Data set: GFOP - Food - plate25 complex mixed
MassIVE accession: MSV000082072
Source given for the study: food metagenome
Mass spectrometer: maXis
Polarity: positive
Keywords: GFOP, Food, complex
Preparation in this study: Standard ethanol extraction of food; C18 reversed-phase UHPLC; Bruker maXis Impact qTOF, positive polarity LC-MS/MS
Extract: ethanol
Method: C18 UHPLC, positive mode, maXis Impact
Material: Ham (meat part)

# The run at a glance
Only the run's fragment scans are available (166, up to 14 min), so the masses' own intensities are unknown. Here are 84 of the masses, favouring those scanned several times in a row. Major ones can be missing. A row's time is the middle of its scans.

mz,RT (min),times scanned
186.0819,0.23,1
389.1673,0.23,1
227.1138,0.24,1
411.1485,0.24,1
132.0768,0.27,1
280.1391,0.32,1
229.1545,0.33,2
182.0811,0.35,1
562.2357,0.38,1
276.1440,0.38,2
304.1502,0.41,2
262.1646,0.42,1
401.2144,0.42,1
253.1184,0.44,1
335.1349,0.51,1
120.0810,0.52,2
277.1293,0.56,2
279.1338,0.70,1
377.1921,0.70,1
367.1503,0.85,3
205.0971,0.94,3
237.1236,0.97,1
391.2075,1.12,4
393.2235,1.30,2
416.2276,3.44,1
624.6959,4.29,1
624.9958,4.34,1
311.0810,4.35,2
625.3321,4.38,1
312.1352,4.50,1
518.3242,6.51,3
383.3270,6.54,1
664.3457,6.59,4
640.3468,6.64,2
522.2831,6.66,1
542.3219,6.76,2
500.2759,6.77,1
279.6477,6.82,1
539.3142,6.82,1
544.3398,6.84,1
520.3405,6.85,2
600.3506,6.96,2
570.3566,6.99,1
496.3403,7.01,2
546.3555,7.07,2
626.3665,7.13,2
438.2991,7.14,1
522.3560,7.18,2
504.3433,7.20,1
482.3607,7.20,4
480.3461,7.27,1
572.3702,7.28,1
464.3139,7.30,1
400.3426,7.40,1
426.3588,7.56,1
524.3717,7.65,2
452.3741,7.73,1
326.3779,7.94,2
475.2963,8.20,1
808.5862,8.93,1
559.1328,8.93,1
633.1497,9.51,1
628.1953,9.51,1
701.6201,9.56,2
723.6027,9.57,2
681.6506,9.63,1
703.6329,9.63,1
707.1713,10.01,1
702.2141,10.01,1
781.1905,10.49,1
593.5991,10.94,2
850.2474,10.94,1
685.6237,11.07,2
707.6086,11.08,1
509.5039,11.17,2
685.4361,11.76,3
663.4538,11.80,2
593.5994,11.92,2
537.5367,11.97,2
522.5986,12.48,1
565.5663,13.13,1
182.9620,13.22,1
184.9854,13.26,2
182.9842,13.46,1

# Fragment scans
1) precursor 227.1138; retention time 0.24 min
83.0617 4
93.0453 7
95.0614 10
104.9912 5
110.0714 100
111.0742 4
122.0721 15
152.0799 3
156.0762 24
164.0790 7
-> [M+H]+, C9H14N4O3, NCCC(=O)NC(Cc1cnc[nH]1)C(=O)O, Carnosine [level 2]. (Organic acids and derivatives / Peptidomimetics).
Assigned peaks:
- 156.0762: C6H10N3O2+ loss of C3H5NO
- 122.0721: C6H8N3+ loss of C3H7NO3
- 110.0714: C5H8N3+ histidine immonium
- 95.0614: C5H7N2+ loss of C4H8N2O3
- 93.0453: C5H5N2+ loss of C4H10N2O3

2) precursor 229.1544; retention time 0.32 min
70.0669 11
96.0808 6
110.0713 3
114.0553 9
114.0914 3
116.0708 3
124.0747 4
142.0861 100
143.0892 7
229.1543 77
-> Tentatively Tmap, CC(C(=O)N1CCCC1C(=O)[O-])[N+](C)(C)C (C11H21N2O3, [M]+). Confidence 0.69.
Assigned peaks:
- 229.1543: C11H21N2O3+ precursor
- 142.0861: C7H12NO2+ loss of C4H9NO
- 114.0553: C5H8NO2+ loss of C6H13NO
- 96.0808: C6H10N+ loss of C5H11NO3
Structure candidates, most likely first:
- Tmap, CC(C(=O)N1CCCC1C(=O)[O-])[N+](C)(C)C as [M]+ 0.69
- C[N+](C)(C)CCC(=O)N1CCCC1C(=O)O as [M]+ (in silico) 0.03
- not listed 0.28

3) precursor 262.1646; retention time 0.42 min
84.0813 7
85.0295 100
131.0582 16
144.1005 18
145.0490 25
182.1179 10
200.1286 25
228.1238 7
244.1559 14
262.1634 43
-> A weak lead: CAR 5:0;O, C12H23NO5, [M+H]+. Confidence 0.60.
Assigned peaks:
- 262.1634: C12H24NO5+ precursor
- 228.1238: C11H18NO4+
- 200.1286: C10H18NO3+ loss of C2H6O2
- 182.1179: C10H16NO2+
- 145.0490: C6H9O4+ loss of C6H15NO
- 85.0295: C4H5O2+ loss of C8H19NO3
- 84.0813: C5H10N+ loss of C7H14O5

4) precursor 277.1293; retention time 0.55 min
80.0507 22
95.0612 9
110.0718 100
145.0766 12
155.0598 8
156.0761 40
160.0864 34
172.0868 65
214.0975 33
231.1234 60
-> Likely O=C(CCn1cccc1)NC(Cc1cnc[nH]1)C(=O)O (C13H16N4O3, [M+H]+). Confidence 0.75. Likely class: Carboxylic acids and derivatives.
Assigned peaks:
- 231.1234: C12H15N4O+ loss of CH2O2
- 214.0975: C12H12N3O+ loss of CH5NO2
- 172.0868: C10H10N3+ loss of C3H7NO3
- 160.0864: C9H10N3+ loss of C4H7NO3
- 156.0761: C6H10N3O2+ loss of C7H7NO
- 155.0598: C10H7N2+ loss of C3H10N2O3
- 145.0766: C9H9N2+ loss of C4H8N2O3
- 110.0718: C5H8N3+ histidine immonium
- 95.0612: C5H7N2+ loss of C8H10N2O3
Structure candidates for C13H16N4O3 [M+H]+, most likely first:
- O=C(CCn1cccc1)NC(Cc1cnc[nH]1)C(=O)O 0.75
- not listed 0.25

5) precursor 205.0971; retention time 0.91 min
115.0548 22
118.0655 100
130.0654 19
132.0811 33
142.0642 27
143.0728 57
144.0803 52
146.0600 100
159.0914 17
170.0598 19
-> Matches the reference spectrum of Tryptophan. Formula C11H12N2O2, ion [M+H]+, structure NC(Cc1c[nH]c2ccccc12)C(=O)O. Class: Organoheterocyclic compounds > Indoles and derivatives.
Assigned peaks:
- 170.0598: C11H8NO+ loss of H2O + NH3
- 159.0914: C10H11N2+ tryptophan immonium
- 146.0600: C9H8NO+ loss of C2H5NO
- 144.0803: C10H10N+ loss of CH3NO2
- 143.0728: C10H9N+•
- 132.0811: C9H10N+ loss of C2H3NO2
- 130.0654: C9H8N+ indolylmethyl (quinolinium)
- 118.0655: C8H8N+ loss of C3H5NO2
- 115.0548: C9H7+ loss of C2H6N2O2

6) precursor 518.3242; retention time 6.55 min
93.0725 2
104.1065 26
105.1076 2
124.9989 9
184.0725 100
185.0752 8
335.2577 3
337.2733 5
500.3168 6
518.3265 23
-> lysophosphatidylcholine; LPC 18:3; C26H48NO7P; [M+H]+.
Assigned peaks:
- 518.3265: C26H49NO7P+ precursor
- 337.2733: C21H37O3+ loss of C5H12NO4P
- 104.1065: C5H14NO+

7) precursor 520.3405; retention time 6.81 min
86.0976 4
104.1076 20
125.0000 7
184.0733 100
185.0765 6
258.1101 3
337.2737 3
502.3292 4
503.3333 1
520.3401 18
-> lysophosphatidylcholine; LPC 18:2; C26H50NO7P; [M+H]+. Double-bond position and branching are not determined.
Assigned peaks:
- 520.3401: C26H51NO7P+ precursor
- 502.3292: C26H49NO6P+ loss of H2O
- 184.0733: C5H15NO4P+
- 125.0000: C2H6O4P+
- 104.1076: C5H14NO+

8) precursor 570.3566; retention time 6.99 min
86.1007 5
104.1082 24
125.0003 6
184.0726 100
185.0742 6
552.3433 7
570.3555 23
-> [M+H]+ of LPC 22:5, C30H52NO7P (rule-based lipid annotation). The chain is known only by its carbons and double bonds.
Assigned peaks:
- 570.3555: C30H53NO7P+ precursor
- 125.0003: C2H6O4P+

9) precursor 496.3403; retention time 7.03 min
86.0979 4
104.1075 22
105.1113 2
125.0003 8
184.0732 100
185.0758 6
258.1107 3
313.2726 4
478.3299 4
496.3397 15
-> Fragments are those of a lysophosphatidylcholine. Mass fits LPC 16:0, C24H50NO7P, as [M+H]+.
Assigned peaks:
- 496.3397: C24H51NO7P+ precursor
- 184.0732: C5H15NO4P+
- 125.0003: C2H6O4P+
- 104.1075: C5H14NO+

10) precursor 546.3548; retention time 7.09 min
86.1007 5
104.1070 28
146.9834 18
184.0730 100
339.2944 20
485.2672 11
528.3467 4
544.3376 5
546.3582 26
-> Probably LPC 20:3, C28H52NO7P, as [M+H]+. Confidence 0.71.
Assigned peaks:
- 546.3582: C28H53NO7P+ precursor
- 528.3467: C28H51NO6P+ loss of H2O
- 184.0730: C5H15NO4P+
- 146.9834: C4H4O4P+
- 104.1070: C5H14NO+

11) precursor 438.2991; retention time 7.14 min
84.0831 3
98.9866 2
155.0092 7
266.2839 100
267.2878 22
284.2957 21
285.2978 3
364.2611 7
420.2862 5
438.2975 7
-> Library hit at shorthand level: LPE O-16:1 | C21H44NO6P | [M+H]+. Double-bond position and branching are not determined. Class: ether lysophosphatidylethanolamine.
Assigned peaks:
- 438.2975: C21H45NO6P+ precursor
- 364.2611: C18H39NO4P+ loss of C3H6O2
- 284.2957: C18H38NO+ loss of C3H7O5P
- 266.2839: C18H36N+ loss of C3H9O6P

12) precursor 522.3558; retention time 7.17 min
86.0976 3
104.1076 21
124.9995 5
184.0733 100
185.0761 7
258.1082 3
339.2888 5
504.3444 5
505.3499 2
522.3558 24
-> lysophosphatidylcholine; LPC 18:1; C26H52NO7P; [M+H]+.
Assigned peaks:
- 522.3558: C26H53NO7P+ precursor
- 504.3444: C26H51NO6P+ loss of H2O
- 339.2888: C21H39O3+ loss of C5H14NO4P
- 184.0733: C5H15NO4P+
- 124.9995: C2H6O4P+
- 104.1076: C5H14NO+

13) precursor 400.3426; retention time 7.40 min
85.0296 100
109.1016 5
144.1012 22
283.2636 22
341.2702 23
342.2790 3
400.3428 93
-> Fragments are those of a acylcarnitine. Mass fits CAR 16:0, C23H45NO4, as [M+H]+.
Assigned peaks:
- 400.3428: C23H46NO4+ precursor
- 341.2702: C20H37O4+ loss of C3H9N
- 283.2636: C18H35O2+ loss of C5H11NO2
- 144.1012: C7H14NO2+
- 109.1016: C8H13+

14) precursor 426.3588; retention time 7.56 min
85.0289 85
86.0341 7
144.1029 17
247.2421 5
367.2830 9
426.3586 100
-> CAR 18:1, C25H47NO4, [M+H]+; acylcarnitine by its class-specific fragments. The chain is known only by its carbons and double bonds.
Assigned peaks:
- 426.3586: C25H48NO4+ precursor
- 247.2421: C18H31+ loss of C7H17NO4
- 144.1029: C7H14NO2+
- 85.0289: C4H5O2+

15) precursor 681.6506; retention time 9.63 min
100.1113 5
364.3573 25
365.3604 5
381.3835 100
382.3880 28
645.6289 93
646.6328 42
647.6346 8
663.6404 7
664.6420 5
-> [M+H]+ of C42H84N2O4; a weak lead is CCCCCCC(O)CCCCCCCCCCC(=O)NCCCCCCNC(=O)CCCCCCCCCCC(O)CCCCCC or something close to it. Confidence 0.51. Likely class: Fatty Acyls.
Assigned peaks:
- 663.6404: C42H83N2O3+ loss of H2O
- 645.6289: C42H81N2O2+ loss of 2 H2O
- 381.3835: C24H49N2O+
- 364.3573: C24H46NO+
- 100.1113: C6H14N+

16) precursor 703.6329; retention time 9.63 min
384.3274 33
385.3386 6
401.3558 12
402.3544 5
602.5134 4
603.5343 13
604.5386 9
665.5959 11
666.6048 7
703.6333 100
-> Appears at about the same time as scan 15, and together they fit one molecule, C42H84N2O4, as [M+H]+ there and [M+Na]+ here. Going by this scan only: [M+H]+ of C44H82N2O4; a weak lead is CCCCCCCCC=CCCCCCCCC(=O)OCC(CN1CCN(C)CC1)OC(=O)CCCCCCCC=CCCCCCCCC or something close to it. This scan alone may not settle the call. Confidence 0.62.
Assigned peaks:
- 703.6333: C44H83N2O4+ precursor
- 666.6048: C44H78N2O2+•
- 603.5343: C39H71O4+ loss of C5H12N2
- 602.5134: C38H68NO4+ loss of C6H15N
- 384.3274: C26H42NO+

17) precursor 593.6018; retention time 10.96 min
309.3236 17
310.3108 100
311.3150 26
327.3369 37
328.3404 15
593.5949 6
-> [M+H]+ of C38H76N2O2; a weak lead is CCCCCCCCCCCCCCCCCC(=O)NCCNC(=O)CCCCCCCCCCCCCCCCC or something close to it. Confidence 0.52. Likely class: Fatty Acyls.
Assigned peaks:
- 593.5949: C38H77N2O2+ precursor
- 327.3369: C20H43N2O+
- 310.3108: C20H40NO+
Structure candidates for C38H76N2O2 [M+H]+, most likely first:
- CCCCCCCCCCCCCCCCCC(=O)NCCNC(=O)CCCCCCCCCCCCCCCCC 0.44
- not listed 0.56

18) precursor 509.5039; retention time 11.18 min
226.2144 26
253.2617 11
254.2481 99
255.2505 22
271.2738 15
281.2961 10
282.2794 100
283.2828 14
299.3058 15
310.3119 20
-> [M+H]+ of C32H64N2O2; a weak lead is N-[2-(tetradecanoylamino)ethyl]hexadecanamide, CCCCCCCCCCCCCCCC(=O)NCCNC(=O)CCCCCCCCCCCCC or something close to it. Confidence 0.50. Likely class: Fatty Acyls.
Assigned peaks:
- 310.3119: C20H40NO+ loss of C12H25NO
- 299.3058: C18H39N2O+
- 282.2794: C18H36NO+
- 281.2961: C18H37N2+
- 271.2738: C16H35N2O+
- 254.2481: C16H32NO+

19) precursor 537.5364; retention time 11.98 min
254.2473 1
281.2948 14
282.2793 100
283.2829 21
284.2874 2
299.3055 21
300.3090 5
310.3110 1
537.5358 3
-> [M+H]+ of C34H68N2O2; a weak lead is N-[2-(hexadecanoylamino)ethyl]hexadecanamide, CCCCCCCCCCCCCCCC(=O)NCCNC(=O)CCCCCCCCCCCCCCC or something close to it. Confidence 0.68. Likely class: Fatty Acyls.
Assigned peaks:
- 537.5358: C34H69N2O2+ precursor
- 299.3055: C18H39N2O+
- 282.2793: C18H36NO+
- 281.2948: C18H37N2+

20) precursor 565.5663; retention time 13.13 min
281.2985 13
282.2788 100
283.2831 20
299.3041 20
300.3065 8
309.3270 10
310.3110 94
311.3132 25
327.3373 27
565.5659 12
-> [M+H]+ of C36H72N2O2; a weak lead is N-[2-(hexadecanoylamino)ethyl]octadecanamide, CCCCCCCCCCCCCCCCCC(=O)NCCNC(=O)CCCCCCCCCCCCCCC or something close to it. Confidence 0.52. Likely class: Fatty Acyls.
Assigned peaks:
- 565.5659: C36H73N2O2+ precursor
- 327.3373: C20H43N2O+
- 310.3110: C20H40NO+
- 309.3270: C20H41N2+
- 282.2788: C18H36NO+
Structure candidates for C36H72N2O2 [M+H]+, most likely first:
- N-[2-(hexadecanoylamino)ethyl]octadecanamide, CCCCCCCCCCCCCCCCCC(=O)NCCNC(=O)CCCCCCCCCCCCCCC 0.43
- not listed 0.57

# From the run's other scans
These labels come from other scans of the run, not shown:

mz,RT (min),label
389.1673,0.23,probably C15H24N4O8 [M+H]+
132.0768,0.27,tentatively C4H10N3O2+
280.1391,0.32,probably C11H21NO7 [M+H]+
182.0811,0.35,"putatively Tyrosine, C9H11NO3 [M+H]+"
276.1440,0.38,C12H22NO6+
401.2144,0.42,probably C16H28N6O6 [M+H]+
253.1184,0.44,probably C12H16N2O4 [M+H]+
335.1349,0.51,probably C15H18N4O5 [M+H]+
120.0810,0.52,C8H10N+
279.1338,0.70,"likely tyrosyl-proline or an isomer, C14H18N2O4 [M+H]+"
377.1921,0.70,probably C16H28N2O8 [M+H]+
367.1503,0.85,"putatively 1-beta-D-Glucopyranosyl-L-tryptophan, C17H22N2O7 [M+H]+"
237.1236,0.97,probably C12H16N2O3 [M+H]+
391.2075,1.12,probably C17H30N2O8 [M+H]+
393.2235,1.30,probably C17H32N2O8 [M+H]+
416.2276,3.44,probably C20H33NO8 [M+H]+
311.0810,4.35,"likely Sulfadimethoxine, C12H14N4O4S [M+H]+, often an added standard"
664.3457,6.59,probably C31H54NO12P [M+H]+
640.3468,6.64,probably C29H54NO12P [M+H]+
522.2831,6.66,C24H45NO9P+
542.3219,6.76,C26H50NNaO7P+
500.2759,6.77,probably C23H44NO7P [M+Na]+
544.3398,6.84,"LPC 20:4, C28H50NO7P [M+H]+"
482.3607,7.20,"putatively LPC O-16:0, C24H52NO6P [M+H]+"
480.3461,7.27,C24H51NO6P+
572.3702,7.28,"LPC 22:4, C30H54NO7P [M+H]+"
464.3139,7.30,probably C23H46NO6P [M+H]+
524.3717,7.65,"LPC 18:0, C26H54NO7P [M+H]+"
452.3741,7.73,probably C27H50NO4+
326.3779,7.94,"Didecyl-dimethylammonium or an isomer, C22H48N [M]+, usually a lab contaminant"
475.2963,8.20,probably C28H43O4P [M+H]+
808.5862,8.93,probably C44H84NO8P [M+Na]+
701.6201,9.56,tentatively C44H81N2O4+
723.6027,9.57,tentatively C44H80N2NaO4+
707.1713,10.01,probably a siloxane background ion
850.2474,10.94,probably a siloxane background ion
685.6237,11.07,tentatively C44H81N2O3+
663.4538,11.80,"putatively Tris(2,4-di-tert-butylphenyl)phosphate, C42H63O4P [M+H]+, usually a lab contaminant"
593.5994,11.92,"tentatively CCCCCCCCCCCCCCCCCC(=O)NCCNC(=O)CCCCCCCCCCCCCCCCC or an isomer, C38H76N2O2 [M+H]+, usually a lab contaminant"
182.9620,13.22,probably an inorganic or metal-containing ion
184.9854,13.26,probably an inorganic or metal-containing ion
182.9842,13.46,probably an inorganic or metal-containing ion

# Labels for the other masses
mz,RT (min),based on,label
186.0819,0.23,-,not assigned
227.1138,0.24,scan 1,"putatively Carnosine, C9H14N4O3 [M+H]+"
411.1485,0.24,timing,probably [M+Na]+ of the molecule that gives 389.1673 (C15H24N4O8)
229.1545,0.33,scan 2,"tentatively Tmap, C11H21N2O3 [M]+"
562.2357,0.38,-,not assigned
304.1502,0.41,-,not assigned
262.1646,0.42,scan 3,"tentatively CAR 5:0;O, C12H23NO5 [M+H]+"
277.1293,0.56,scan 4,"likely O=C(CCn1cccc1)NC(Cc1cnc[nH]1)C(=O)O, C13H16N4O3 [M+H]+"
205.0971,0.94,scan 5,"putatively Tryptophan, C11H12N2O2 [M+H]+"
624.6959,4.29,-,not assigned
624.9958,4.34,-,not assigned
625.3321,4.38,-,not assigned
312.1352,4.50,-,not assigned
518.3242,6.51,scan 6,"LPC 18:3, C26H48NO7P [M+H]+"
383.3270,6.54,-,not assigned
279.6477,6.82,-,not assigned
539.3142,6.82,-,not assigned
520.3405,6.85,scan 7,"LPC 18:2, C26H50NO7P [M+H]+"
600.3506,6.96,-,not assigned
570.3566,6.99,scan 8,"LPC 22:5, C30H52NO7P [M+H]+"
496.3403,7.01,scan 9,"LPC 16:0, C24H50NO7P [M+H]+"
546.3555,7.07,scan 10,"likely LPC 20:3, C28H52NO7P [M+H]+"
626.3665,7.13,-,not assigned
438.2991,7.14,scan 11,"putatively LPE O-16:1, C21H44NO6P [M+H]+"
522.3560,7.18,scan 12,"LPC 18:1, C26H52NO7P [M+H]+"
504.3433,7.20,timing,probably [M+Na]+ of the molecule that gives 482.3607 (putatively LPC O-16:0)
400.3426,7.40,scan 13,"CAR 16:0, C23H45NO4 [M+H]+"
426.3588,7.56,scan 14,"CAR 18:1, C25H47NO4 [M+H]+"
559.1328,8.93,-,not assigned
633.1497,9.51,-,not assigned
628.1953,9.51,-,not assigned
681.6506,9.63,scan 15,"tentatively CCCCCCC(O)CCCCCCCCCCC(=O)NCCCCCCNC(=O)CCCCCCCCCCC(O)CCCCCC or an isomer, C42H84N2O4 [M+H]+, usually a lab contaminant"
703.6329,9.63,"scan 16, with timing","tentatively CCCCCCCCC=CCCCCCCCC(=O)OCC(CN1CCN(C)CC1)OC(=O)CCCCCCCC=CCCCCCCCC or an isomer, C44H82N2O4 [M+H]+, though it may just be [M+Na]+ of the molecule that gives 681.6506 (C42H84N2O4), usually a lab contaminant"
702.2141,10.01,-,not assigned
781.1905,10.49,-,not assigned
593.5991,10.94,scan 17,"tentatively CCCCCCCCCCCCCCCCCC(=O)NCCNC(=O)CCCCCCCCCCCCCCCCC or an isomer, C38H76N2O2 [M+H]+, usually a lab contaminant"
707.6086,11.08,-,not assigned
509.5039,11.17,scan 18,"tentatively N-[2-(tetradecanoylamino)ethyl]hexadecanamide or an isomer, C32H64N2O2 [M+H]+, usually a lab contaminant"
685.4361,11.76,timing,"probably [M+Na]+ of the molecule that gives 663.4538 (putatively Tris(2,4-di-tert-butylphenyl)phosphate), usually a lab contaminant"
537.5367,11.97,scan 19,"tentatively N-[2-(hexadecanoylamino)ethyl]hexadecanamide or an isomer, C34H68N2O2 [M+H]+, usually a lab contaminant"
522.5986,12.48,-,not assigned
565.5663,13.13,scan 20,"tentatively N-[2-(hexadecanoylamino)ethyl]octadecanamide or an isomer, C36H72N2O2 [M+H]+, usually a lab contaminant"

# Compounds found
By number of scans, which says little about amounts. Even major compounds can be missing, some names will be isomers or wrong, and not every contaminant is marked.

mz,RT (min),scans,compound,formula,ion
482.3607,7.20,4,putatively LPC O-16:0,C24H52NO6P,[M+H]+
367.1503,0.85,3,putatively 1-beta-D-Glucopyranosyl-L-tryptophan,C17H22N2O7,[M+H]+
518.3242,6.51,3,LPC 18:3,C26H48NO7P,[M+H]+
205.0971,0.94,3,putatively Tryptophan,C11H12N2O2,[M+H]+
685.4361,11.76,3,"putatively Tris(2,4-di-tert-butylphenyl)phosphate, usually a lab contaminant",C42H63O4P,probably [M+Na]+
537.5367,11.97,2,"tentatively N-[2-(hexadecanoylamino)ethyl]hexadecanamide or an isomer, usually a lab contaminant",C34H68N2O2,[M+H]+
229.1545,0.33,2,tentatively Tmap,C11H21N2O3,[M]+
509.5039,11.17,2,"tentatively N-[2-(tetradecanoylamino)ethyl]hexadecanamide or an isomer, usually a lab contaminant",C32H64N2O2,[M+H]+
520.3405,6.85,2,LPC 18:2,C26H50NO7P,[M+H]+
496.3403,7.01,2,LPC 16:0,C24H50NO7P,[M+H]+
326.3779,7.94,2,"Didecyl-dimethylammonium or an isomer, usually a lab contaminant",C22H48N,[M]+
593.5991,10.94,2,"tentatively CCCCCCCCCCCCCCCCCC(=O)NCCNC(=O)CCCCCCCCCCCCCCCCC or an isomer, usually a lab contaminant",C38H76N2O2,[M+H]+
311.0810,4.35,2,"likely Sulfadimethoxine, often an added standard",C12H14N4O4S,[M+H]+
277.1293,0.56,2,likely O=C(CCn1cccc1)NC(Cc1cnc[nH]1)C(=O)O,C13H16N4O3,[M+H]+
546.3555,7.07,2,likely LPC 20:3,C28H52NO7P,[M+H]+
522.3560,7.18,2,LPC 18:1,C26H52NO7P,[M+H]+
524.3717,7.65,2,LPC 18:0,C26H54NO7P,[M+H]+
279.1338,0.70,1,likely tyrosyl-proline or an isomer,C14H18N2O4,[M+H]+
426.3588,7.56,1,CAR 18:1,C25H47NO4,[M+H]+
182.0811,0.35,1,putatively Tyrosine,C9H11NO3,[M+H]+
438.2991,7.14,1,putatively LPE O-16:1,C21H44NO6P,[M+H]+
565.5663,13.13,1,"tentatively N-[2-(hexadecanoylamino)ethyl]octadecanamide or an isomer, usually a lab contaminant",C36H72N2O2,[M+H]+
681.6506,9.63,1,"tentatively CCCCCCC(O)CCCCCCCCCCC(=O)NCCCCCCNC(=O)CCCCCCCCCCC(O)CCCCCC or an isomer, usually a lab contaminant",C42H84N2O4,[M+H]+
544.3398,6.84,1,LPC 20:4,C28H50NO7P,[M+H]+
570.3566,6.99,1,LPC 22:5,C30H52NO7P,[M+H]+
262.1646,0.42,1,tentatively CAR 5:0;O,C12H23NO5,[M+H]+
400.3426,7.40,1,CAR 16:0,C23H45NO4,[M+H]+
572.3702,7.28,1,LPC 22:4,C30H54NO7P,[M+H]+
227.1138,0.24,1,putatively Carnosine,C9H14N4O3,[M+H]+